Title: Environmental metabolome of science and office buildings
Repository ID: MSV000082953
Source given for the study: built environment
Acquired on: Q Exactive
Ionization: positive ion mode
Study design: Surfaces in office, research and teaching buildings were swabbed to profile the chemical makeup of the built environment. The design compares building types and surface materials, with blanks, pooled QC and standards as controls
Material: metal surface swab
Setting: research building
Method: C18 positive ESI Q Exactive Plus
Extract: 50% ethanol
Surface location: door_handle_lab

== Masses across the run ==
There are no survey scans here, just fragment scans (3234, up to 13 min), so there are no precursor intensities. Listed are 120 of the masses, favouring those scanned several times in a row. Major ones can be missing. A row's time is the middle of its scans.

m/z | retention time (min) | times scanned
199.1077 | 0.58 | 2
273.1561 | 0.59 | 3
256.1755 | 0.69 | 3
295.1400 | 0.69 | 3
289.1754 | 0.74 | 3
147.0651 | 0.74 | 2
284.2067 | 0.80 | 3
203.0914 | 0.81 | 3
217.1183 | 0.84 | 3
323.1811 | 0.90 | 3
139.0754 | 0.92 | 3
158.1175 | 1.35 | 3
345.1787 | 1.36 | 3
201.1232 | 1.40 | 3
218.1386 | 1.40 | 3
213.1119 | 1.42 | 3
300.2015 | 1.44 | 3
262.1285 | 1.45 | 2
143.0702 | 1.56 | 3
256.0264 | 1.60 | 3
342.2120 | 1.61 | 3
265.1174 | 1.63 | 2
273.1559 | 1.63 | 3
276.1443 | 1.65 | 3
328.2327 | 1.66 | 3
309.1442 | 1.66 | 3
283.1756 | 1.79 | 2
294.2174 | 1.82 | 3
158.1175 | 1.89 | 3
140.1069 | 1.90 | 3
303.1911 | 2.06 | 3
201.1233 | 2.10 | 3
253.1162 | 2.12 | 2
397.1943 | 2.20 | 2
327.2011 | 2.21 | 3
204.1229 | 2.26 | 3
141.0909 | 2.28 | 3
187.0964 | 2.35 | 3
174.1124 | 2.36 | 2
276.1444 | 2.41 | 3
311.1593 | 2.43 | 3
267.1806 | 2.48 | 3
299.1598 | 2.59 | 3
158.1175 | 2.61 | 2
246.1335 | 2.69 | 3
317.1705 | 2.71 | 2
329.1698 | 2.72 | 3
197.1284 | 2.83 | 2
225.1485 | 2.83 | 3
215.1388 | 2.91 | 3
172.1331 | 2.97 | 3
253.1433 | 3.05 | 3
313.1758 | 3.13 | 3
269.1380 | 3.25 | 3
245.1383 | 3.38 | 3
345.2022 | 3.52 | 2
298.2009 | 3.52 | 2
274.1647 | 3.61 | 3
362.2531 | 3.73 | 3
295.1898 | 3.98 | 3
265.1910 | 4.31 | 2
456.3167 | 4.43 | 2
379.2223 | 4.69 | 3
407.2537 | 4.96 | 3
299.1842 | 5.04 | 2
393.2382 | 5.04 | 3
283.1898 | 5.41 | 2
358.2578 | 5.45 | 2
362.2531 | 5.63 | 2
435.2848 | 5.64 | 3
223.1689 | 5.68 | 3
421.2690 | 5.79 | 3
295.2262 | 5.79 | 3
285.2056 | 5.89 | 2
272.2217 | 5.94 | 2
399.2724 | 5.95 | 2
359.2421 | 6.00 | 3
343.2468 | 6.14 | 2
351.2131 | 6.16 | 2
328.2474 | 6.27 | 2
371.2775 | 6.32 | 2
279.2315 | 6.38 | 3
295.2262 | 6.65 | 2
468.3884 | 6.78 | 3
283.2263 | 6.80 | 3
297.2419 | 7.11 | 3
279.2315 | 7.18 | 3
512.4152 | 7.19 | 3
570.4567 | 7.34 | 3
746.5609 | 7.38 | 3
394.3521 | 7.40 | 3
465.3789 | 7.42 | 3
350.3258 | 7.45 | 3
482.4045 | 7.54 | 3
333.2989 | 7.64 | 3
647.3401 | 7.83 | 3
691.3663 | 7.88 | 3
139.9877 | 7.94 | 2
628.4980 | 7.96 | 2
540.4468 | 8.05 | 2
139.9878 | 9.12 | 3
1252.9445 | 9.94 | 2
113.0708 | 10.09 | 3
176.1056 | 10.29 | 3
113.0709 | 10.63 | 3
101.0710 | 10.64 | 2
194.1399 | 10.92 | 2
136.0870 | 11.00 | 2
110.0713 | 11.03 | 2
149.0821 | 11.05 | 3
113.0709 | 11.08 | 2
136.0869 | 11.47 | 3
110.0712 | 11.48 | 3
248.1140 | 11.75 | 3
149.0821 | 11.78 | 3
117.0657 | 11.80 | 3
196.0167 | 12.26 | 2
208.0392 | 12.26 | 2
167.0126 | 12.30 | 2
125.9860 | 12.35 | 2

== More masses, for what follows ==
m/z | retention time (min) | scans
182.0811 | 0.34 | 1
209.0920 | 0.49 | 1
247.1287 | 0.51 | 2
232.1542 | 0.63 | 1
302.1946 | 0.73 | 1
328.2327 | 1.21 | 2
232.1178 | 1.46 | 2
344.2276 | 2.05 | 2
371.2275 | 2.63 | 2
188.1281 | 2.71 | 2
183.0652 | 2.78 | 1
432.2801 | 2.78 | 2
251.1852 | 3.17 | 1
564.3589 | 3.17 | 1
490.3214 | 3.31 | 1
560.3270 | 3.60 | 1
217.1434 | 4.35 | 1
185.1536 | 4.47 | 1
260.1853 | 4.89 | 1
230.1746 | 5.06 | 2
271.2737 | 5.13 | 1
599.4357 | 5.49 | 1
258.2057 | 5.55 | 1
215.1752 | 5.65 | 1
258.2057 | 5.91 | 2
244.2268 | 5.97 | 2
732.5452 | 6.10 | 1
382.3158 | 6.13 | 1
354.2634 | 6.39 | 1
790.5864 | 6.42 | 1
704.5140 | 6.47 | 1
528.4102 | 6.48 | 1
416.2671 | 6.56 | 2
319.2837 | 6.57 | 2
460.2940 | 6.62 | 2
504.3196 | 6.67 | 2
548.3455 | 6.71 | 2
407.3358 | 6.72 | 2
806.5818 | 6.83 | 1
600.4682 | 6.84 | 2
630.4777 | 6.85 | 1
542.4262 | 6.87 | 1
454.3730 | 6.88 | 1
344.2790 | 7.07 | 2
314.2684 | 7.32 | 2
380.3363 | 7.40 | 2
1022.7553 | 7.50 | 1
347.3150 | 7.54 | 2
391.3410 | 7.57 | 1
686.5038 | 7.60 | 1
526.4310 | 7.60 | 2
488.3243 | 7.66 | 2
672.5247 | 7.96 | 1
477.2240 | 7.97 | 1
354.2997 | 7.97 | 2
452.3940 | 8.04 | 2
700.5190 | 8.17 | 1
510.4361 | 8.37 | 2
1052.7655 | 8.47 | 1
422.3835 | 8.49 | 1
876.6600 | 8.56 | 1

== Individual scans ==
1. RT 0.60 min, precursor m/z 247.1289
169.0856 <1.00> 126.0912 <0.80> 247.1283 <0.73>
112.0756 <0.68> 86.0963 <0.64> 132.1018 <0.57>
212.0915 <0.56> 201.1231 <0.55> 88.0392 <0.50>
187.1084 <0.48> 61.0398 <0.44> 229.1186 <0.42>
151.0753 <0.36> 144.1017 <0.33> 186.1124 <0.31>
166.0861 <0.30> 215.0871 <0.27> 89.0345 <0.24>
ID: Tentatively aspartylleucine, CC(C)CC(NC(=O)C(N)CC(=O)O)C(=O)O or a related isomer (C10H18N2O5, [M+H]+). Likely class: Carboxylic acids and derivatives.
Chance of each structure for C10H18N2O5 [M+H]+:
aspartylleucine, CC(C)CC(NC(=O)C(N)CC(=O)O)C(=O)O: 22%
Asp-Ile, CCC(C)C(NC(=O)C(N)CC(=O)O)C(=O)O: 8%
something else: 70%
Annotated peaks:
86.0963 C5H12N+ loss of C5H7NO5
88.0392 C3H6NO2+ loss of C7H13NO3
89.0345 C2H5N2O2+ loss of C8H14O3
112.0756 C6H10NO+ loss of C4H9NO4
126.0912 C7H12NO+ loss of C3H7NO4
132.1018 C6H14NO2+ loss of C4H5NO3
144.1017 C7H14NO2+ loss of C3H5NO3
151.0753 C9H11O2+
166.0861 C9H12NO2+
169.0856 C9H13O3+ loss of CH6N2O2
186.1124 C9H16NO3+ loss of CH3NO2
187.1084 C8H15N2O3+ loss of C2H4O2
201.1231 C9H17N2O3+ loss of CH2O2
212.0915 C10H14NO4+ loss of H2O + NH3
229.1186 C10H17N2O4+ loss of H2O
247.1283 C10H19N2O5+ (precursor)

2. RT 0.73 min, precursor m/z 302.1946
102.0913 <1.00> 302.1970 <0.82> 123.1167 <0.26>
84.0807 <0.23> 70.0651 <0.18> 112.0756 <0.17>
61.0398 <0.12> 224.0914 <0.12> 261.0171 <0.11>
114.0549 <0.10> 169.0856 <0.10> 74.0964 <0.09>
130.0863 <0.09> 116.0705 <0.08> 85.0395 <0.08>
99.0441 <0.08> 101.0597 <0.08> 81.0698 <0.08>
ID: Tentatively CC1(C)CC(OC(=O)CCC(=O)O)CC(C)(C)N1CCO (C15H27NO5, [M+H]+). This scan alone may not settle the call.
Chance of each structure for C15H27NO5 [M+H]+:
CC1(C)CC(OC(=O)CCC(=O)O)CC(C)(C)N1CCO: 52%
something else: 48%
Annotated peaks:
70.0651 C4H8N+
74.0964 C4H12N+
81.0698 C6H9+
84.0807 C5H10N+
99.0441 C5H7O2+
101.0597 C5H9O2+
102.0913 C5H12NO+
112.0756 C6H10NO+ loss of C9H18O4
114.0549 C5H8NO2+ loss of C10H20O3
116.0705 C5H10NO2+ loss of C10H18O3
123.1167 C9H15+ loss of C6H13NO5
130.0863 C6H12NO2+ loss of C9H16O3
169.0856 C9H13O3+ loss of C6H15NO2
302.1970 C15H28NO5+ (precursor)

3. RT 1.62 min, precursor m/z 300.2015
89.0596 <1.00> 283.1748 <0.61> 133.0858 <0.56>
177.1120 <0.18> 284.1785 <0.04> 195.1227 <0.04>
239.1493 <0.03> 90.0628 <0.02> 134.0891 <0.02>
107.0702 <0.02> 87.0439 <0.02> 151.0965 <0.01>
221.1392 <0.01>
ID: [M+NH4]+ of C12H26O7: Hexaethylene glycol, OCCOCCOCCOCCOCCOCCO. Likely class: Organooxygen compounds.
Chance of each structure for C12H26O7 [M+NH4]+:
Hexaethylene glycol, OCCOCCOCCOCCOCCOCCO: 95%
something else: 5%
Annotated peaks:
89.0596 C4H9O2+
133.0858 C6H13O3+
283.1748 C12H27O7+ loss of NH3

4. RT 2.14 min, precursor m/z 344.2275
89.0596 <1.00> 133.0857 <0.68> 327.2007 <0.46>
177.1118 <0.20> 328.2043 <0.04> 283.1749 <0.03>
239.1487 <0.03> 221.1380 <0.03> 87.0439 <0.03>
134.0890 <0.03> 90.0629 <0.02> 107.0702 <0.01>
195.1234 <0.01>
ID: [M+NH4]+ of C14H30O8: heptaethylene glycol, OCCOCCOCCOCCOCCOCCOCCO. Likely class: Organooxygen compounds.
Chance of each structure for C14H30O8 [M+NH4]+:
heptaethylene glycol, OCCOCCOCCOCCOCCOCCOCCO: 96%
something else: 4%
Annotated peaks:
89.0596 C4H9O2+
133.0857 C6H13O3+
177.1118 C8H17O4+
327.2007 C14H31O8+ loss of NH3

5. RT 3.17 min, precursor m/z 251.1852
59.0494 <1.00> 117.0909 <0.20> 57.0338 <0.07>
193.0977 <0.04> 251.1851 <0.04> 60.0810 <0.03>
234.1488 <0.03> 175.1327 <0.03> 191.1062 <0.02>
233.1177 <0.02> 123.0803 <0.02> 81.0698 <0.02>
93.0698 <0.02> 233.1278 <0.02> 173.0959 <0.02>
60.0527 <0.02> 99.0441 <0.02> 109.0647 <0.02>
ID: Tentatively Tetrapropylene glycol, CC(O)COC(C)COC(C)COC(C)CO (C12H26O5, [M+H]+). Likely class: Organooxygen compounds.
Chance of each structure for C12H26O5 [M+H]+:
Tetrapropylene glycol, CC(O)COC(C)COC(C)COC(C)CO: 51%
CC(O)COCC(C)OC(C)COCC(C)O: 7%
1-[2-[2-(2-hydroxypropoxy)propoxy]propoxy]propan-2-ol, CC(O)COCC(C)OCC(C)OCC(C)O: 6%
3-[3-[3-(3-hydroxypropoxy)propoxy]propoxy]propan-1-ol, OCCCOCCCOCCCOCCCO: 4%
something else: 32%
Annotated peaks:
57.0338 C3H5O+
59.0494 C3H7O+ loss of C9H20O4
117.0909 C6H13O2+ loss of C6H14O3
251.1851 C12H27O5+ (precursor)

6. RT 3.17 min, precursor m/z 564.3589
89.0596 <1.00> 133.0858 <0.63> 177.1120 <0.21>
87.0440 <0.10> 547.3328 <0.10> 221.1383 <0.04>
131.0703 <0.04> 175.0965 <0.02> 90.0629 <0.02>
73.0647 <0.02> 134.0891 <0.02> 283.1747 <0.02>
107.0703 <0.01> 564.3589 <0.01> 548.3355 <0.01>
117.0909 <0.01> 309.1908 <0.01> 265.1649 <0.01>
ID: C24H50O13, seen as [M+NH4]+. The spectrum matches dodecaethylene glycol, OCCOCCOCCOCCOCCOCCOCCOCCOCCOCCOCCOCCO (MSI level 2). Belongs to Organooxygen compounds.
Annotated peaks:
73.0647 C4H9O+
87.0440 C4H7O2+
89.0596 C4H9O2+
117.0909 C6H13O2+
131.0703 C6H11O3+
133.0858 C6H13O3+
175.0965 C8H15O4+
177.1120 C8H17O4+
221.1383 C10H21O5+
265.1649 C12H25O6+
309.1908 C14H29O7+
547.3328 C24H51O13+ loss of NH3
564.3589 C24H54NO13+ (precursor)

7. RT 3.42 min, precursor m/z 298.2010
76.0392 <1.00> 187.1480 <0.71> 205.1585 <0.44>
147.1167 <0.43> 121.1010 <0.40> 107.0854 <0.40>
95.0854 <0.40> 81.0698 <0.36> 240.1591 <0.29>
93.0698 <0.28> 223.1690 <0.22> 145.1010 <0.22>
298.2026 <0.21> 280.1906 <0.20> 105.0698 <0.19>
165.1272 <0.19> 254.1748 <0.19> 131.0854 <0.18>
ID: A weak lead: FA 14:2;O amide of glycine, C16H27NO4, [M+H]+.
Annotated peaks:
76.0392 C2H6NO2+
81.0698 C6H9+
93.0698 C7H9+
95.0854 C7H11+
105.0698 C8H9+ loss of C8H19NO4
107.0854 C8H11+ loss of C8H17NO4
121.1010 C9H13+ loss of C7H15NO4
131.0854 C10H11+
145.1010 C11H13+
147.1167 C11H15+ loss of C5H13NO4
165.1272 C11H17O+ loss of C5H11NO3
187.1480 C14H19+
205.1585 C14H21O+ loss of C2H7NO3
223.1690 C14H23O2+ loss of C2H5NO2
240.1591 C13H22NO3+ loss of C3H6O
254.1748 C14H24NO3+ loss of C2H4O
280.1906 C16H26NO3+ loss of H2O
298.2026 C16H28NO4+ (precursor)

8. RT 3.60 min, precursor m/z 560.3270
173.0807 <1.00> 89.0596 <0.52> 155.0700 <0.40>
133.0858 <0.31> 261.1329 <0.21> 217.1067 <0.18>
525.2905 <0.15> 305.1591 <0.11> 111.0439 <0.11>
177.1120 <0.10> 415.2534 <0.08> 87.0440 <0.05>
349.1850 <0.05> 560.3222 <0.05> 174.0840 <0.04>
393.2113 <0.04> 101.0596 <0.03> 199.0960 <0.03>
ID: Tentatively O=C(O)CCCCC(=O)OCCOCCOCCOCCOCCOCCOCCOCCOCCO or a related isomer (C24H46O13, [M+NH4]+).
Chance of each structure for C24H46O13 [M+NH4]+:
O=C(O)CCCCC(=O)OCCOCCOCCOCCOCCOCCOCCOCCOCCO: 41%
something else: 59%
Annotated peaks:
87.0440 C4H7O2+
89.0596 C4H9O2+
111.0439 C6H7O2+
133.0858 C6H13O3+
155.0700 C8H11O3+
173.0807 C8H13O4+
177.1120 C8H17O4+
217.1067 C10H17O5+
261.1329 C12H21O6+
305.1591 C14H25O7+
415.2534 C18H39O10+ loss of C6H11NO3
525.2905 C24H45O12+ loss of H2O + NH3
560.3222 C24H50NO13+ (precursor)

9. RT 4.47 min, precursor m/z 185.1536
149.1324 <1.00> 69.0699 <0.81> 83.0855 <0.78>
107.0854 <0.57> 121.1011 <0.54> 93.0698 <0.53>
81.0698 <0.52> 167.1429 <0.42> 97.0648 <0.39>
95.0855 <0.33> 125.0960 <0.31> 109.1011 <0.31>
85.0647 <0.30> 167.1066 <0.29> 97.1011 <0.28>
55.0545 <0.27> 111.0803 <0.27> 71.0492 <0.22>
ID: Tentatively delta-Undecalactone, CCCCCCC1CCCC(=O)O1 or a related isomer (C11H20O2, [M+H]+).
Annotated peaks:
55.0545 C4H7+ loss of C7H14O2
69.0699 C5H9+ loss of C6H12O2
71.0492 C4H7O+ loss of C7H14O
81.0698 C6H9+ loss of C5H12O2
83.0855 C6H11+ loss of C5H10O2
85.0647 C5H9O+ loss of C6H12O
93.0698 C7H9+
95.0855 C7H11+ loss of C4H10O2
97.0648 C6H9O+ loss of C5H12O
97.1011 C7H13+ loss of C4H8O2
107.0854 C8H11+
109.1011 C8H13+ loss of C3H8O2
111.0803 C7H11O+ loss of C4H10O
121.1011 C9H13+
125.0960 C8H13O+ loss of C3H8O
149.1324 C11H17+ loss of 2 H2O
167.1429 C11H19O+ loss of H2O

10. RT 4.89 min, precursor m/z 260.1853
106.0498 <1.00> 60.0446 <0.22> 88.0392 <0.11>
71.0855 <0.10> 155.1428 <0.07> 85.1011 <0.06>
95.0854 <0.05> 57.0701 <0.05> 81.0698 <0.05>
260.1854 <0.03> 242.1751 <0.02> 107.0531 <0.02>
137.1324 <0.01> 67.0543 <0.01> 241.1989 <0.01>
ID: Putatively Ser-C10:0 (C13H25NO4, [M+H]+): CCCCCCCCCC(=O)NC(CO)C(=O)O.
Annotated peaks:
57.0701 C4H9+
60.0446 C2H6NO+
67.0543 C5H7+ loss of C8H19NO4
71.0855 C5H11+ loss of C8H15NO4
81.0698 C6H9+ loss of C7H17NO4
85.1011 C6H13+ loss of C7H13NO4
88.0392 C3H6NO2+ loss of C10H20O2
95.0854 C7H11+ loss of C6H15NO4
106.0498 C3H8NO3+ loss of C10H18O
137.1324 C10H17+ loss of C3H9NO4
155.1428 C10H19O+ loss of C3H7NO3
242.1751 C13H24NO3+ loss of H2O
260.1854 C13H26NO4+ (precursor)

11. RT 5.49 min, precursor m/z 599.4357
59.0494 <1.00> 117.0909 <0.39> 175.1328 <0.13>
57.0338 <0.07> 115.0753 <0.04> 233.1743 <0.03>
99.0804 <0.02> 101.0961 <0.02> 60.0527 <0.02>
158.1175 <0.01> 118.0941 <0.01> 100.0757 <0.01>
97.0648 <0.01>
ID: [M+H]+ of PPG (10) (C30H62O11); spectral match. CC(O)COC(C)COC(C)COC(C)COC(C)COC(C)COC(C)COC(C)COC(C)COC(C)CO. Belongs to Organic oxygen compounds / Organooxygen compounds.
Annotated peaks:
57.0338 C3H5O+
59.0494 C3H7O+
99.0804 C6H11O+
101.0961 C6H13O+
115.0753 C6H11O2+
117.0909 C6H13O2+
175.1328 C9H19O3+
233.1743 C12H25O4+

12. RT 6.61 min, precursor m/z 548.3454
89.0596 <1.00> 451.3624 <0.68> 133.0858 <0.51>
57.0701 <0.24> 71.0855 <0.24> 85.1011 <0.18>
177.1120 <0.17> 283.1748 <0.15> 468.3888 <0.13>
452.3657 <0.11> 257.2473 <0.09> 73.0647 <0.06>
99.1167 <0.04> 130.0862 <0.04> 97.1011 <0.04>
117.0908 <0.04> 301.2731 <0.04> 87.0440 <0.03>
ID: Tentatively CCCCCCCCCCCCOCCOCCOCCOCCOCCOCCOS(=O)(=O)O or a related isomer (C24H50O10S, [M+NH4]+). Likely class: Organic sulfuric acids and derivatives.
Annotated peaks:
57.0701 C4H9+
71.0855 C5H11+
73.0647 C4H9O+
85.1011 C6H13+
89.0596 C4H9O2+
97.1011 C7H13+
99.1167 C7H15+
133.0858 C6H13O3+
177.1120 C8H17O4+
257.2473 C16H33O2+
283.1748 C12H27O7+
451.3624 C24H51O7+ loss of H3NO3S

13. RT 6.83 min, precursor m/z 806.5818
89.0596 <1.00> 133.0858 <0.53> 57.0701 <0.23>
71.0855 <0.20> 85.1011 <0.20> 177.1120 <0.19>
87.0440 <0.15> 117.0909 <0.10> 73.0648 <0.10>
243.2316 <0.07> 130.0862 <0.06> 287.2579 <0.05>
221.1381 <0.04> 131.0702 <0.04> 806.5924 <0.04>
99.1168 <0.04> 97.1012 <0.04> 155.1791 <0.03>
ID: Tentatively CCCCCCCCCCCOCCOCCOCCOCCOCCOCCOCCOCCOCCOCCOCCOCCOCCOCCO or a related isomer (C39H80O15, [M+NH4]+). Likely class: Organooxygen compounds.
Chance of each structure for C39H80O15 [M+NH4]+:
CCCCCCCCCCCOCCOCCOCCOCCOCCOCCOCCOCCOCCOCCOCCOCCOCCOCCO: 38%
something else: 62%
Annotated peaks:
57.0701 C4H9+
71.0855 C5H11+
73.0648 C4H9O+
85.1011 C6H13+
87.0440 C4H7O2+
89.0596 C4H9O2+
117.0909 C6H13O2+
133.0858 C6H13O3+
177.1120 C8H17O4+
221.1381 C10H21O5+
243.2316 C15H31O2+
287.2579 C17H35O3+
806.5924 C39H84NO15+ (precursor)

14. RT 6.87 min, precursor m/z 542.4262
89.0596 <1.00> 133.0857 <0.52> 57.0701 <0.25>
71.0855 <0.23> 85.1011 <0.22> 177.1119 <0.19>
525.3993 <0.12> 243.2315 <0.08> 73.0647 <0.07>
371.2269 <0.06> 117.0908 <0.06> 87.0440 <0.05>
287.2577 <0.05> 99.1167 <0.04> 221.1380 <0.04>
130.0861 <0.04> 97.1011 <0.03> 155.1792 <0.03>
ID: Tentatively CCCCCCCCCCCOCCOCCOCCOCCOCCOCCOCCOCCO or a related isomer (C27H56O9, [M+NH4]+). Likely class: Organooxygen compounds.
Annotated peaks:
57.0701 C4H9+
71.0855 C5H11+
73.0647 C4H9O+
85.1011 C6H13+
87.0440 C4H7O2+
89.0596 C4H9O2+
99.1167 C7H15+
117.0908 C6H13O2+
133.0857 C6H13O3+
177.1119 C8H17O4+
243.2315 C15H31O2+
287.2577 C17H35O3+
371.2269 C16H35O9+ loss of C11H25N
525.3993 C27H57O9+ loss of NH3

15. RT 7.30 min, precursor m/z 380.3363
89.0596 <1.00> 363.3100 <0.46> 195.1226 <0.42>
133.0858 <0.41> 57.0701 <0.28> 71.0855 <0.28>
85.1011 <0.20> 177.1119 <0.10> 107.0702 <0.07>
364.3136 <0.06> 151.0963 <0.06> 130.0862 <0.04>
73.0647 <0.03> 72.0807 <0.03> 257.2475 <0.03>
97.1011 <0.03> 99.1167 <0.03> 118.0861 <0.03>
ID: [M+NH4]+ of C20H42O5; probably 3,6,9,12-Tetraoxatetracosan-1-ol, CCCCCCCCCCCCOCCOCCOCCOCCO or a near isomer. Likely class: Organooxygen compounds.
Annotated peaks:
57.0701 C4H9+
71.0855 C5H11+
85.1011 C6H13+
107.0702 C4H11O3+
151.0963 C6H15O4+
195.1226 C8H19O5+ loss of C12H27N
363.3100 C20H43O5+ loss of NH3

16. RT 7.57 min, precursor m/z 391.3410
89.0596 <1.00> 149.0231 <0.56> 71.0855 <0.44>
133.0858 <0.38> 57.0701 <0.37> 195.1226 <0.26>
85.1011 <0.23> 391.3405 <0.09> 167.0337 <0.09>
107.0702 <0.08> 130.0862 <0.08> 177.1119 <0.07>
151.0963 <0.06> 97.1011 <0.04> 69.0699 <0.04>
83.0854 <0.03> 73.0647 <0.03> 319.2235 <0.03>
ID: Tentatively 2-[2-[2-(2-tetradecoxyethoxy)ethoxy]ethoxy]ethanol, CCCCCCCCCCCCCCOCCOCCOCCOCCO or a related isomer (C22H46O5, [M+H]+). Likely class: Organooxygen compounds.
Annotated peaks:
57.0701 C4H9+
71.0855 C5H11+
85.1011 C6H13+
107.0702 C4H11O3+
151.0963 C6H15O4+
195.1226 C8H19O5+ loss of C14H28
391.3405 C22H47O5+ (precursor)

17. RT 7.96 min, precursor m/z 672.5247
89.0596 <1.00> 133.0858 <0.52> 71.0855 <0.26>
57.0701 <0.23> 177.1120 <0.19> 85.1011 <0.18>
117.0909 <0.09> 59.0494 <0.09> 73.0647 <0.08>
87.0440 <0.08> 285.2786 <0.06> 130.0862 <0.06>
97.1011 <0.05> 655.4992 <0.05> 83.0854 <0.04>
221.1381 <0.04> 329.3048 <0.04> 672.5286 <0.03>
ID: Tentatively CCCCCCCCCCCCCCOCCOCCOCCOCCOCCOCCOCCOCCOCCOCCO or a related isomer (C34H70O11, [M+NH4]+). Likely class: Organooxygen compounds.
Annotated peaks:
57.0701 C4H9+
59.0494 C3H7O+
71.0855 C5H11+
73.0647 C4H9O+
83.0854 C6H11+
85.1011 C6H13+
87.0440 C4H7O2+
89.0596 C4H9O2+
97.1011 C7H13+
117.0909 C6H13O2+
133.0858 C6H13O3+
177.1120 C8H17O4+
285.2786 C18H37O2+
655.4992 C34H71O11+ loss of NH3
672.5286 C34H74NO11+ (precursor)

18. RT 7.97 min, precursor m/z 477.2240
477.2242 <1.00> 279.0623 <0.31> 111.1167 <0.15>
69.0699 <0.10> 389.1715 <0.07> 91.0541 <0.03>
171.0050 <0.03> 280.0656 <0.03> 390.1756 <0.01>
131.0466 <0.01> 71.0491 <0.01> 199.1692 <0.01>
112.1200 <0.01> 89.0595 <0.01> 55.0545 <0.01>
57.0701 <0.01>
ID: Tentatively CC(C)C(=O)OCC(C)(C)C(OC(=O)c1ccccc1C(=O)OCc1ccccc1)C(C)C or a related isomer (C27H34O6, [M+Na]+). Likely class: Benzene and substituted derivatives.
Annotated peaks:
69.0699 C5H9+
91.0541 C7H7+
111.1167 C8H15+
279.0623 C15H12NaO4+ loss of C12H22O2
389.1715 C23H26NaO4+ loss of C4H8O2
477.2242 C27H34NaO6+ (precursor)

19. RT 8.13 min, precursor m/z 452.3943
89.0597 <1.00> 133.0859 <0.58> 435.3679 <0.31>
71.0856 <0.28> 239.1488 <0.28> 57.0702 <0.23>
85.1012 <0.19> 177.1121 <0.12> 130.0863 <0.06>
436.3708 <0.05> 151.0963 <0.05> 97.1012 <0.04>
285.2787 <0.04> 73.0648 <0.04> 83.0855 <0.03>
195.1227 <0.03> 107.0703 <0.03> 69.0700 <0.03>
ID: Tentatively CCCCCCCCCCCCCCOCCOCCOCCOCCOCCO or a related isomer (C24H50O6, [M+NH4]+). Likely class: Organooxygen compounds.
Annotated peaks:
57.0702 C4H9+
71.0856 C5H11+
85.1012 C6H13+
97.1012 C7H13+
151.0963 C6H15O4+
239.1488 C10H23O6+
435.3679 C24H51O6+ loss of NH3

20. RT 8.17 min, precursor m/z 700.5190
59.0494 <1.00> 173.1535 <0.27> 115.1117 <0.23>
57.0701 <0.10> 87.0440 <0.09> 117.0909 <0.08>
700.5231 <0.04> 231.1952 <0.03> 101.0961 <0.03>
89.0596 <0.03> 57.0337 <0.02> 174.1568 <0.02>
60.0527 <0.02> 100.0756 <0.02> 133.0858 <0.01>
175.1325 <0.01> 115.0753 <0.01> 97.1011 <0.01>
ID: Tentatively CCCCCCCCCCCCCC(=O)OCCOCCOCCOCCOCCOCCOCCOCCOCCOCCOC or a related isomer (C35H70O12, [M+NH4]+). This scan alone may not settle the call.
Annotated peaks:
57.0701 C4H9+
59.0494 C3H7O+
87.0440 C4H7O2+
115.1117 C7H15O+
117.0909 C6H13O2+
173.1535 C10H21O2+
700.5231 C35H74NO12+ (precursor)

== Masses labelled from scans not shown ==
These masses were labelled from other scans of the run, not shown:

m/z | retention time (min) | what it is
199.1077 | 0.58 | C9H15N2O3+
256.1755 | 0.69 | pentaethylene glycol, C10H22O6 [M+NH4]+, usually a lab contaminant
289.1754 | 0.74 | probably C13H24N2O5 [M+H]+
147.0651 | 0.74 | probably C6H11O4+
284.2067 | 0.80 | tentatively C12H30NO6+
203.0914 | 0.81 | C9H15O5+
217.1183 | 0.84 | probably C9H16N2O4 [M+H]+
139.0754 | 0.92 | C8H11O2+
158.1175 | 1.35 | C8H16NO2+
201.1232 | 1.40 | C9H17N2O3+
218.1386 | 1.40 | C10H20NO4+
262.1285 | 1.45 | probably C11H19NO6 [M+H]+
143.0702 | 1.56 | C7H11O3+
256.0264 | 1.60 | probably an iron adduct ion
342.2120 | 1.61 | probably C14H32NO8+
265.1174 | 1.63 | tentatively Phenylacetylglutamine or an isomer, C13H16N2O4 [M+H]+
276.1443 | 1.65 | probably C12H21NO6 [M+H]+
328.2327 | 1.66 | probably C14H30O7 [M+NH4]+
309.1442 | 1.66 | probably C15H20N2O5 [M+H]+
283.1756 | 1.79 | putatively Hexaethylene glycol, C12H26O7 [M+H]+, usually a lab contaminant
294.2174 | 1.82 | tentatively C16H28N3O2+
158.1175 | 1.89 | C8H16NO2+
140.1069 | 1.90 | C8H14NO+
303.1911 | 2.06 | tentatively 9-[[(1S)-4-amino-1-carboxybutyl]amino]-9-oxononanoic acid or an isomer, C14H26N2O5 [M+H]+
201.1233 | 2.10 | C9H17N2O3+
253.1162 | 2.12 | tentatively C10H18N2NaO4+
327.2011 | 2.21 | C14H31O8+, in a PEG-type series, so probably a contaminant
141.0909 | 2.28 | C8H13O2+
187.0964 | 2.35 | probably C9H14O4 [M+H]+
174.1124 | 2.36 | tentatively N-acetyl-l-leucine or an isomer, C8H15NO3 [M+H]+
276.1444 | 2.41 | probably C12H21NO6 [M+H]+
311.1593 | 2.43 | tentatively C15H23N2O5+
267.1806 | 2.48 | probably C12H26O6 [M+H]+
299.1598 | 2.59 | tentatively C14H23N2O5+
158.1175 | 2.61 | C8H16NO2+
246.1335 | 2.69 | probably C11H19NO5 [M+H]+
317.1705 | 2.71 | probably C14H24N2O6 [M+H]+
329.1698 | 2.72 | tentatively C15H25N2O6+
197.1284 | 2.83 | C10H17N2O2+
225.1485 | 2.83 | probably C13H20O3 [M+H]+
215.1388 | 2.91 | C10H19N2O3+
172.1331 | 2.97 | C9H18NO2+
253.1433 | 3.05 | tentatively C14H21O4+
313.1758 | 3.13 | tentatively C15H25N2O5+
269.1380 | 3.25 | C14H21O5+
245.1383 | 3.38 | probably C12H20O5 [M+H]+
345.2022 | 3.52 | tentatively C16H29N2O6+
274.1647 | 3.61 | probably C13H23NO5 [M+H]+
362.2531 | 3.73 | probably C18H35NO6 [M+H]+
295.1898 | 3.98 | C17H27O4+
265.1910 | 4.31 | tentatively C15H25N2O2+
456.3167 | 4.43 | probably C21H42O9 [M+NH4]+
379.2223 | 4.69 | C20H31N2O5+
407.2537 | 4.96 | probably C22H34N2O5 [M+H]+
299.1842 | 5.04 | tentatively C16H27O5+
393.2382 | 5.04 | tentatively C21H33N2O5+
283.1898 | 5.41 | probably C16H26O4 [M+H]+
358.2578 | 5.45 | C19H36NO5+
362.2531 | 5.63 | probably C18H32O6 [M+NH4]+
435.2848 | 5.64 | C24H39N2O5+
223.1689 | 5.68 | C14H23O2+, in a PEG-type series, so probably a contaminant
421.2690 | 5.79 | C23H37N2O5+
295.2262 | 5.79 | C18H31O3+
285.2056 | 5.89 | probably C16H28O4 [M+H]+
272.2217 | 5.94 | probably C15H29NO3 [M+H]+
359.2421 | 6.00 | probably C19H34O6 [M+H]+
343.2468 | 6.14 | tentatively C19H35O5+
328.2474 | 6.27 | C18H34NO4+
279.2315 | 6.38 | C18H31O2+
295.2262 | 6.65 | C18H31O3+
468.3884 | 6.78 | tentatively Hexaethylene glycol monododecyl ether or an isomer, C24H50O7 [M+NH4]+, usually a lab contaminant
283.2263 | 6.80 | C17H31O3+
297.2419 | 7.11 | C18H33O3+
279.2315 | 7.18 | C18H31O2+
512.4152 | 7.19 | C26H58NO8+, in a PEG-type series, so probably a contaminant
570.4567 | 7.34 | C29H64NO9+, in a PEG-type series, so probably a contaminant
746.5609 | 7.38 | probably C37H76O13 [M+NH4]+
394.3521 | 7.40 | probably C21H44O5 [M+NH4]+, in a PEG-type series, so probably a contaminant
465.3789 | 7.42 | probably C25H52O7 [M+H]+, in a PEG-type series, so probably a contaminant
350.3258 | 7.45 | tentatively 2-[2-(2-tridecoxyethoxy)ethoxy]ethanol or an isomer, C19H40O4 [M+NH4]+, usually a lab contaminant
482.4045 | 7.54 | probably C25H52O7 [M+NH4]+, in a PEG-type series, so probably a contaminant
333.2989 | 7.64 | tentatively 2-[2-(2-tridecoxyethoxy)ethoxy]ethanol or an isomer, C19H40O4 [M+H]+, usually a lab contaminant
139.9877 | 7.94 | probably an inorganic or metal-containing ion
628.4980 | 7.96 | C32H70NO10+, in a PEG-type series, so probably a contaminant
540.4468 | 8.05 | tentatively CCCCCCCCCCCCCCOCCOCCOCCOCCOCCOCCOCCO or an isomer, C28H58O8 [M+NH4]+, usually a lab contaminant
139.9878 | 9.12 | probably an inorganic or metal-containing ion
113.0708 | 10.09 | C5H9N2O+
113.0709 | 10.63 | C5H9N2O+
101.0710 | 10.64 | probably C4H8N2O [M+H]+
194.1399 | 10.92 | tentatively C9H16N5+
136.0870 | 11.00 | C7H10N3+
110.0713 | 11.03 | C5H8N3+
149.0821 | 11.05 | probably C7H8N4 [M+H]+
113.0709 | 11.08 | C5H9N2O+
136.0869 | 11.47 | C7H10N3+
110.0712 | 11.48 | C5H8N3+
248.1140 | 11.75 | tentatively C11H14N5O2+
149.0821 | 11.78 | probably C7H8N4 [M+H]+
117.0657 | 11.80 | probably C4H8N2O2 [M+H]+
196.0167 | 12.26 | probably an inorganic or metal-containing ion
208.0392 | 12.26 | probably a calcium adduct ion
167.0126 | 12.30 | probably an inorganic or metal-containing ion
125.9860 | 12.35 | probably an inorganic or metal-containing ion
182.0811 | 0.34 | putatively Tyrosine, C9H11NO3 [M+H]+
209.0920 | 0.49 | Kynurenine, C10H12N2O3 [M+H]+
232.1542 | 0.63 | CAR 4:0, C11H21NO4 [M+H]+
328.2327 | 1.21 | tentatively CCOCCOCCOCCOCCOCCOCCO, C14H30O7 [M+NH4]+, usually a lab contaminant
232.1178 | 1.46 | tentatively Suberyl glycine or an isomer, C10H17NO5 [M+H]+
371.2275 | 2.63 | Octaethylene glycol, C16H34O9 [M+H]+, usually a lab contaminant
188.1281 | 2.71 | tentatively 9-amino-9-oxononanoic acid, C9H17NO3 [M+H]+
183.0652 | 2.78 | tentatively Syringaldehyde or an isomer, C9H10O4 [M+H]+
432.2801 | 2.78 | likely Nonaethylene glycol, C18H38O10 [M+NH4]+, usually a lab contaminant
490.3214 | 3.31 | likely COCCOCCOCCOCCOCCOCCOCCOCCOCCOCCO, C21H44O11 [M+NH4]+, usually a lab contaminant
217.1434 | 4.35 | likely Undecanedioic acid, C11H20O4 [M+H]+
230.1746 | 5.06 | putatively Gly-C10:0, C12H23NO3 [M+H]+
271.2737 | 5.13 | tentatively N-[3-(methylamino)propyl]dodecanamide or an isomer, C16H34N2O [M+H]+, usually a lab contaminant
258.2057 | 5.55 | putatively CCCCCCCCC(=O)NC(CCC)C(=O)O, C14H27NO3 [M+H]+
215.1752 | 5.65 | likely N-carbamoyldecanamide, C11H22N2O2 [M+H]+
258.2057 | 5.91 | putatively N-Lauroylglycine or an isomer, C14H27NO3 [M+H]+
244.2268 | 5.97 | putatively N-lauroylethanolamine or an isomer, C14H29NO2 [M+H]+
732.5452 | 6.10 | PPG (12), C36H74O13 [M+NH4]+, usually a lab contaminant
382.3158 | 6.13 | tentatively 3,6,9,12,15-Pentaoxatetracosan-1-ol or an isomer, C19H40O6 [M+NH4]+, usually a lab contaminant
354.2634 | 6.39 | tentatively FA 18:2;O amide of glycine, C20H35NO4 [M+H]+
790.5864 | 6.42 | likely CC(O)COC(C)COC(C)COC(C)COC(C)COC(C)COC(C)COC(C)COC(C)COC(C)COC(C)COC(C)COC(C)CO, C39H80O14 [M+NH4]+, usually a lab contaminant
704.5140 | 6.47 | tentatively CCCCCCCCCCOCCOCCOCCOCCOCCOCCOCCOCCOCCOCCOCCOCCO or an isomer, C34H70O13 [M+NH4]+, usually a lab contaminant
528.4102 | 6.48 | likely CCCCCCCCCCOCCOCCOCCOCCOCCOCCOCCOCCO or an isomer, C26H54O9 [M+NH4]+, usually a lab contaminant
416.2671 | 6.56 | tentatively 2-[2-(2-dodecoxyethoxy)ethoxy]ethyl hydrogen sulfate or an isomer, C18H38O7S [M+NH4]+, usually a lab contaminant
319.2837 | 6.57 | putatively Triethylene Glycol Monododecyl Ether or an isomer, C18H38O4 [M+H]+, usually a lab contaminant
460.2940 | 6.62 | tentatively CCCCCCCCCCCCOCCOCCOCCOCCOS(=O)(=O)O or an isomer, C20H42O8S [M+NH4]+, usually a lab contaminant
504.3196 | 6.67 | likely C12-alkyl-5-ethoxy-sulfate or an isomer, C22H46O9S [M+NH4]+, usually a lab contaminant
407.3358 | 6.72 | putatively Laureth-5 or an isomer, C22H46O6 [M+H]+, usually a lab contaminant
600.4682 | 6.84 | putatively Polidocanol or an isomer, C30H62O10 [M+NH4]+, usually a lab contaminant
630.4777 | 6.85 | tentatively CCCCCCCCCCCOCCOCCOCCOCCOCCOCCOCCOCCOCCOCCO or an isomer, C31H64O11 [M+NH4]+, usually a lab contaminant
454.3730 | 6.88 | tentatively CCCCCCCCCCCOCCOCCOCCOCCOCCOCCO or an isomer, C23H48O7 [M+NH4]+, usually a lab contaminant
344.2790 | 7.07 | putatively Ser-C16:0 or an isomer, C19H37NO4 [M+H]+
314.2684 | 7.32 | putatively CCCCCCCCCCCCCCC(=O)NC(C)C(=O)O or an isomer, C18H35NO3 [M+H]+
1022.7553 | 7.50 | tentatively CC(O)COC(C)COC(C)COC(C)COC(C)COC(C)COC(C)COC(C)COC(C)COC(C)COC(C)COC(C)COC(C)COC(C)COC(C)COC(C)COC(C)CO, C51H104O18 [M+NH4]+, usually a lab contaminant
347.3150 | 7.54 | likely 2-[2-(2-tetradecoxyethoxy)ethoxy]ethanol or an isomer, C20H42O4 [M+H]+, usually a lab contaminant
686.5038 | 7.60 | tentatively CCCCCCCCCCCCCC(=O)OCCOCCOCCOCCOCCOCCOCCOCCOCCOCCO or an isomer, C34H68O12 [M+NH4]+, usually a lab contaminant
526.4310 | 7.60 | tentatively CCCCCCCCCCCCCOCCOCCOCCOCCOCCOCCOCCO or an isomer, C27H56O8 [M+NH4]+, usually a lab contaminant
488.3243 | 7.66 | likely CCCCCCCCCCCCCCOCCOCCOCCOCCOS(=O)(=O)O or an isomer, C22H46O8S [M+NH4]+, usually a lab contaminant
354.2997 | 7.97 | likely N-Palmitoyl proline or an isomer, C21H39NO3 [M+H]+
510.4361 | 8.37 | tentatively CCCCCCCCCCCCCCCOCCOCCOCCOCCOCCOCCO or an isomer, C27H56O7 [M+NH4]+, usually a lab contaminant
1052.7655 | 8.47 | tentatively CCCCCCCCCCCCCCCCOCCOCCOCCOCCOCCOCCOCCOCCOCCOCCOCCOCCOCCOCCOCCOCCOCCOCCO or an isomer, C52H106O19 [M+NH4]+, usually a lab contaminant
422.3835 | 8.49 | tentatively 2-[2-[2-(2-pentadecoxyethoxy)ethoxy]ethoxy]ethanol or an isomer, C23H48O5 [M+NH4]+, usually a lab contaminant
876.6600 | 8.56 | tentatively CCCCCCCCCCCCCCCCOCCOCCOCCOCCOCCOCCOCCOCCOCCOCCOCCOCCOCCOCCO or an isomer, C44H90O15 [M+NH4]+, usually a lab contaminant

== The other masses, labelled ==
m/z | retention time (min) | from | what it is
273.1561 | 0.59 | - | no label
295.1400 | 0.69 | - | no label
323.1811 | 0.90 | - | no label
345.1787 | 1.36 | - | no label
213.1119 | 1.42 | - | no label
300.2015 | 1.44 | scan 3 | Hexaethylene glycol, C12H26O7 [M+NH4]+, usually a lab contaminant
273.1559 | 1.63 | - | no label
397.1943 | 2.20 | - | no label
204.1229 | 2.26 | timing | probably [M+NH4]+ of the molecule that gives 187.0964 (C9H14O4)
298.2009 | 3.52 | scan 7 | tentatively FA 14:2;O amide of glycine, C16H27NO4 [M+H]+
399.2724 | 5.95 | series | probably an ethoxylated polymer, in a series with steps of C2H4O
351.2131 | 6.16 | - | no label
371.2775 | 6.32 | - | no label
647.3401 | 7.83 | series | probably an ethoxylated polymer, in a series with steps of C2H4O
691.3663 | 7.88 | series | probably an ethoxylated polymer, in a series with steps of C2H4O
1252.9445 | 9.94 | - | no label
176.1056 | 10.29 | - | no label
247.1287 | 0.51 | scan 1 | tentatively aspartylleucine or an isomer, C10H18N2O5 [M+H]+
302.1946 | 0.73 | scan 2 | tentatively CC1(C)CC(OC(=O)CCC(=O)O)CC(C)(C)N1CCO, C15H27NO5 [M+H]+, usually a lab contaminant
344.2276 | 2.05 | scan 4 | heptaethylene glycol, C14H30O8 [M+NH4]+, usually a lab contaminant
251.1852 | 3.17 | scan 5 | tentatively Tetrapropylene glycol, C12H26O5 [M+H]+, usually a lab contaminant
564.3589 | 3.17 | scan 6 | putatively dodecaethylene glycol, C24H50O13 [M+NH4]+, usually a lab contaminant
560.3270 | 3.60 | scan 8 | tentatively O=C(O)CCCCC(=O)OCCOCCOCCOCCOCCOCCOCCOCCOCCO or an isomer, C24H46O13 [M+NH4]+, usually a lab contaminant
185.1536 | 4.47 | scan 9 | tentatively delta-Undecalactone or an isomer, C11H20O2 [M+H]+
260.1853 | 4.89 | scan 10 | putatively Ser-C10:0, C13H25NO4 [M+H]+
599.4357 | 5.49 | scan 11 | putatively PPG (10), C30H62O11 [M+H]+, usually a lab contaminant
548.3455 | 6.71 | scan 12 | tentatively CCCCCCCCCCCCOCCOCCOCCOCCOCCOCCOS(=O)(=O)O or an isomer, C24H50O10S [M+NH4]+, usually a lab contaminant
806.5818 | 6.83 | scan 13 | tentatively CCCCCCCCCCCOCCOCCOCCOCCOCCOCCOCCOCCOCCOCCOCCOCCOCCOCCO or an isomer, C39H80O15 [M+NH4]+, usually a lab contaminant
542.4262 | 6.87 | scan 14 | tentatively CCCCCCCCCCCOCCOCCOCCOCCOCCOCCOCCOCCO or an isomer, C27H56O9 [M+NH4]+, usually a lab contaminant
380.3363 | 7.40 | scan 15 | likely 3,6,9,12-Tetraoxatetracosan-1-ol or an isomer, C20H42O5 [M+NH4]+, usually a lab contaminant
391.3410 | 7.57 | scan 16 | tentatively 2-[2-[2-(2-tetradecoxyethoxy)ethoxy]ethoxy]ethanol or an isomer, C22H46O5 [M+H]+, usually a lab contaminant
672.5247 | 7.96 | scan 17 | tentatively CCCCCCCCCCCCCCOCCOCCOCCOCCOCCOCCOCCOCCOCCOCCO or an isomer, C34H70O11 [M+NH4]+, usually a lab contaminant
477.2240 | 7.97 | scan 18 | tentatively CC(C)C(=O)OCC(C)(C)C(OC(=O)c1ccccc1C(=O)OCc1ccccc1)C(C)C or an isomer, C27H34O6 [M+Na]+, usually a lab contaminant
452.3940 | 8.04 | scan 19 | tentatively CCCCCCCCCCCCCCOCCOCCOCCOCCOCCO or an isomer, C24H50O6 [M+NH4]+, usually a lab contaminant
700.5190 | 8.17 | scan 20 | tentatively CCCCCCCCCCCCCC(=O)OCCOCCOCCOCCOCCOCCOCCOCCOCCOCCOC or an isomer, C35H70O12 [M+NH4]+, usually a lab contaminant

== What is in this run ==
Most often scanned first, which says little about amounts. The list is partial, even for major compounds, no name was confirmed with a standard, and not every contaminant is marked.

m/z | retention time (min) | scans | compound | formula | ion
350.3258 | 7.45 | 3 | tentatively 2-[2-(2-tridecoxyethoxy)ethoxy]ethanol or an isomer, usually a lab contaminant | C19H40O4 | [M+NH4]+
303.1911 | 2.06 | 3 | tentatively 9-[[(1S)-4-amino-1-carboxybutyl]amino]-9-oxononanoic acid or an isomer | C14H26N2O5 | [M+H]+
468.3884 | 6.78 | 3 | tentatively Hexaethylene glycol monododecyl ether or an isomer, usually a lab contaminant | C24H50O7 | [M+NH4]+
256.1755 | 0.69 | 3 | pentaethylene glycol, usually a lab contaminant | C10H22O6 | [M+NH4]+
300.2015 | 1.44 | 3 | Hexaethylene glycol, usually a lab contaminant | C12H26O7 | [M+NH4]+
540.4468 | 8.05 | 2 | tentatively CCCCCCCCCCCCCCOCCOCCOCCOCCOCCOCCOCCO or an isomer, usually a lab contaminant | C28H58O8 | [M+NH4]+
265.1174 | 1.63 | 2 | tentatively Phenylacetylglutamine or an isomer | C13H16N2O4 | [M+H]+
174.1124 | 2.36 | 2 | tentatively N-acetyl-l-leucine or an isomer | C8H15NO3 | [M+H]+
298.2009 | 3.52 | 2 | tentatively FA 14:2;O amide of glycine | C16H27NO4 | [M+H]+
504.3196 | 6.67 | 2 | likely C12-alkyl-5-ethoxy-sulfate or an isomer, usually a lab contaminant | C22H46O9S | [M+NH4]+
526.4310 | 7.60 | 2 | tentatively CCCCCCCCCCCCCOCCOCCOCCOCCOCCOCCOCCO or an isomer, usually a lab contaminant | C27H56O8 | [M+NH4]+
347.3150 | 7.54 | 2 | likely 2-[2-(2-tetradecoxyethoxy)ethoxy]ethanol or an isomer, usually a lab contaminant | C20H42O4 | [M+H]+
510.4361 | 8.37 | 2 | tentatively CCCCCCCCCCCCCCCOCCOCCOCCOCCOCCOCCO or an isomer, usually a lab contaminant | C27H56O7 | [M+NH4]+
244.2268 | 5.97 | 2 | putatively N-lauroylethanolamine or an isomer | C14H29NO2 | [M+H]+
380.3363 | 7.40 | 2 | likely 3,6,9,12-Tetraoxatetracosan-1-ol or an isomer, usually a lab contaminant | C20H42O5 | [M+NH4]+
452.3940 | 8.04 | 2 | tentatively CCCCCCCCCCCCCCOCCOCCOCCOCCOCCO or an isomer, usually a lab contaminant | C24H50O6 | [M+NH4]+
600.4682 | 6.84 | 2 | putatively Polidocanol or an isomer, usually a lab contaminant | C30H62O10 | [M+NH4]+
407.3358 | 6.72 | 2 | putatively Laureth-5 or an isomer, usually a lab contaminant | C22H46O6 | [M+H]+
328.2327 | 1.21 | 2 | tentatively CCOCCOCCOCCOCCOCCOCCO, usually a lab contaminant | C14H30O7 | [M+NH4]+
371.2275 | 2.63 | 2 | Octaethylene glycol, usually a lab contaminant | C16H34O9 | [M+H]+
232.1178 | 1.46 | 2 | tentatively Suberyl glycine or an isomer | C10H17NO5 | [M+H]+
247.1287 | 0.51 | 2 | tentatively aspartylleucine or an isomer | C10H18N2O5 | [M+H]+
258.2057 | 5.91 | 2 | putatively N-Lauroylglycine or an isomer | C14H27NO3 | [M+H]+
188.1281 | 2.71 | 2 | tentatively 9-amino-9-oxononanoic acid | C9H17NO3 | [M+H]+
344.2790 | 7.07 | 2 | putatively Ser-C16:0 or an isomer | C19H37NO4 | [M+H]+
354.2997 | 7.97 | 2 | likely N-Palmitoyl proline or an isomer | C21H39NO3 | [M+H]+
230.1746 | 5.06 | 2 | putatively Gly-C10:0 | C12H23NO3 | [M+H]+
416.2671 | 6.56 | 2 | tentatively 2-[2-(2-dodecoxyethoxy)ethoxy]ethyl hydrogen sulfate or an isomer, usually a lab contaminant | C18H38O7S | [M+NH4]+
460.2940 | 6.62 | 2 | tentatively CCCCCCCCCCCCOCCOCCOCCOCCOS(=O)(=O)O or an isomer, usually a lab contaminant | C20H42O8S | [M+NH4]+
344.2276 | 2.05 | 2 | heptaethylene glycol, usually a lab contaminant | C14H30O8 | [M+NH4]+
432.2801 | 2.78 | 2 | likely Nonaethylene glycol, usually a lab contaminant | C18H38O10 | [M+NH4]+
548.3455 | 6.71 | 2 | tentatively CCCCCCCCCCCCOCCOCCOCCOCCOCCOCCOS(=O)(=O)O or an isomer, usually a lab contaminant | C24H50O10S | [M+NH4]+
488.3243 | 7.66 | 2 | likely CCCCCCCCCCCCCCOCCOCCOCCOCCOS(=O)(=O)O or an isomer, usually a lab contaminant | C22H46O8S | [M+NH4]+
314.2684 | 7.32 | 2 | putatively CCCCCCCCCCCCCCC(=O)NC(C)C(=O)O or an isomer | C18H35NO3 | [M+H]+
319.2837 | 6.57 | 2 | putatively Triethylene Glycol Monododecyl Ether or an isomer, usually a lab contaminant | C18H38O4 | [M+H]+
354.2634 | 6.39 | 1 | tentatively FA 18:2;O amide of glycine | C20H35NO4 | [M+H]+
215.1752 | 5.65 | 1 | likely N-carbamoyldecanamide | C11H22N2O2 | [M+H]+
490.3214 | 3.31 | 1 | likely COCCOCCOCCOCCOCCOCCOCCOCCOCCOCCO, usually a lab contaminant | C21H44O11 | [M+NH4]+
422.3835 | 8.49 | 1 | tentatively 2-[2-[2-(2-pentadecoxyethoxy)ethoxy]ethoxy]ethanol or an isomer, usually a lab contaminant | C23H48O5 | [M+NH4]+
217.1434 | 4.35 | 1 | likely Undecanedioic acid | C11H20O4 | [M+H]+
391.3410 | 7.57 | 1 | tentatively 2-[2-[2-(2-tetradecoxyethoxy)ethoxy]ethoxy]ethanol or an isomer, usually a lab contaminant | C22H46O5 | [M+H]+
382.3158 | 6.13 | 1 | tentatively 3,6,9,12,15-Pentaoxatetracosan-1-ol or an isomer, usually a lab contaminant | C19H40O6 | [M+NH4]+
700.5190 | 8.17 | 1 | tentatively CCCCCCCCCCCCCC(=O)OCCOCCOCCOCCOCCOCCOCCOCCOCCOCCOC or an isomer, usually a lab contaminant | C35H70O12 | [M+NH4]+
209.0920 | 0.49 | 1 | Kynurenine | C10H12N2O3 | [M+H]+
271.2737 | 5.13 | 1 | tentatively N-[3-(methylamino)propyl]dodecanamide or an isomer, usually a lab contaminant | C16H34N2O | [M+H]+
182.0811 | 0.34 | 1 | putatively Tyrosine | C9H11NO3 | [M+H]+
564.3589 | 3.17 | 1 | putatively dodecaethylene glycol, usually a lab contaminant | C24H50O13 | [M+NH4]+
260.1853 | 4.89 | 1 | putatively Ser-C10:0 | C13H25NO4 | [M+H]+
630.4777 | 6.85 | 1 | tentatively CCCCCCCCCCCOCCOCCOCCOCCOCCOCCOCCOCCOCCOCCO or an isomer, usually a lab contaminant | C31H64O11 | [M+NH4]+
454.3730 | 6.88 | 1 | tentatively CCCCCCCCCCCOCCOCCOCCOCCOCCOCCO or an isomer, usually a lab contaminant | C23H48O7 | [M+NH4]+
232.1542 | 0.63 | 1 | CAR 4:0 | C11H21NO4 | [M+H]+
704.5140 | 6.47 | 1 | tentatively CCCCCCCCCCOCCOCCOCCOCCOCCOCCOCCOCCOCCOCCOCCOCCO or an isomer, usually a lab contaminant | C34H70O13 | [M+NH4]+
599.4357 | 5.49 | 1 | putatively PPG (10), usually a lab contaminant | C30H62O11 | [M+H]+
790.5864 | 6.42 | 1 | likely CC(O)COC(C)COC(C)COC(C)COC(C)COC(C)COC(C)COC(C)COC(C)COC(C)COC(C)COC(C)COC(C)CO, usually a lab contaminant | C39H80O14 | [M+NH4]+
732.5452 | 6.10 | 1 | PPG (12), usually a lab contaminant | C36H74O13 | [M+NH4]+
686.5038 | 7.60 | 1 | tentatively CCCCCCCCCCCCCC(=O)OCCOCCOCCOCCOCCOCCOCCOCCOCCOCCO or an isomer, usually a lab contaminant | C34H68O12 | [M+NH4]+
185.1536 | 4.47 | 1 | tentatively delta-Undecalactone or an isomer | C11H20O2 | [M+H]+
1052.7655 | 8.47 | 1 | tentatively CCCCCCCCCCCCCCCCOCCOCCOCCOCCOCCOCCOCCOCCOCCOCCOCCOCCOCCOCCOCCOCCOCCOCCO or an isomer, usually a lab contaminant | C52H106O19 | [M+NH4]+
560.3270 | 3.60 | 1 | tentatively O=C(O)CCCCC(=O)OCCOCCOCCOCCOCCOCCOCCOCCOCCO or an isomer, usually a lab contaminant | C24H46O13 | [M+NH4]+
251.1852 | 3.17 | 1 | tentatively Tetrapropylene glycol, usually a lab contaminant | C12H26O5 | [M+H]+
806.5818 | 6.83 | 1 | tentatively CCCCCCCCCCCOCCOCCOCCOCCOCCOCCOCCOCCOCCOCCOCCOCCOCCOCCO or an isomer, usually a lab contaminant | C39H80O15 | [M+NH4]+
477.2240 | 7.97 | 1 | tentatively CC(C)C(=O)OCC(C)(C)C(OC(=O)c1ccccc1C(=O)OCc1ccccc1)C(C)C or an isomer, usually a lab contaminant | C27H34O6 | [M+Na]+
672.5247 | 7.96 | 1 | tentatively CCCCCCCCCCCCCCOCCOCCOCCOCCOCCOCCOCCOCCOCCOCCO or an isomer, usually a lab contaminant | C34H70O11 | [M+NH4]+
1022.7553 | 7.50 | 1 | tentatively CC(O)COC(C)COC(C)COC(C)COC(C)COC(C)COC(C)COC(C)COC(C)COC(C)COC(C)COC(C)COC(C)COC(C)COC(C)COC(C)COC(C)CO, usually a lab contaminant | C51H104O18 | [M+NH4]+
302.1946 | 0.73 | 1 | tentatively CC1(C)CC(OC(=O)CCC(=O)O)CC(C)(C)N1CCO, usually a lab contaminant | C15H27NO5 | [M+H]+
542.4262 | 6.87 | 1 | tentatively CCCCCCCCCCCOCCOCCOCCOCCOCCOCCOCCOCCO or an isomer, usually a lab contaminant | C27H56O9 | [M+NH4]+
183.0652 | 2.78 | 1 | tentatively Syringaldehyde or an isomer | C9H10O4 | [M+H]+
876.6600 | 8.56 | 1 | tentatively CCCCCCCCCCCCCCCCOCCOCCOCCOCCOCCOCCOCCOCCOCCOCCOCCOCCOCCOCCO or an isomer, usually a lab contaminant | C44H90O15 | [M+NH4]+
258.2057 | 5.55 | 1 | putatively CCCCCCCCC(=O)NC(CCC)C(=O)O | C14H27NO3 | [M+H]+
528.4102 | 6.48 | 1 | likely CCCCCCCCCCOCCOCCOCCOCCOCCOCCOCCOCCO or an isomer, usually a lab contaminant | C26H54O9 | [M+NH4]+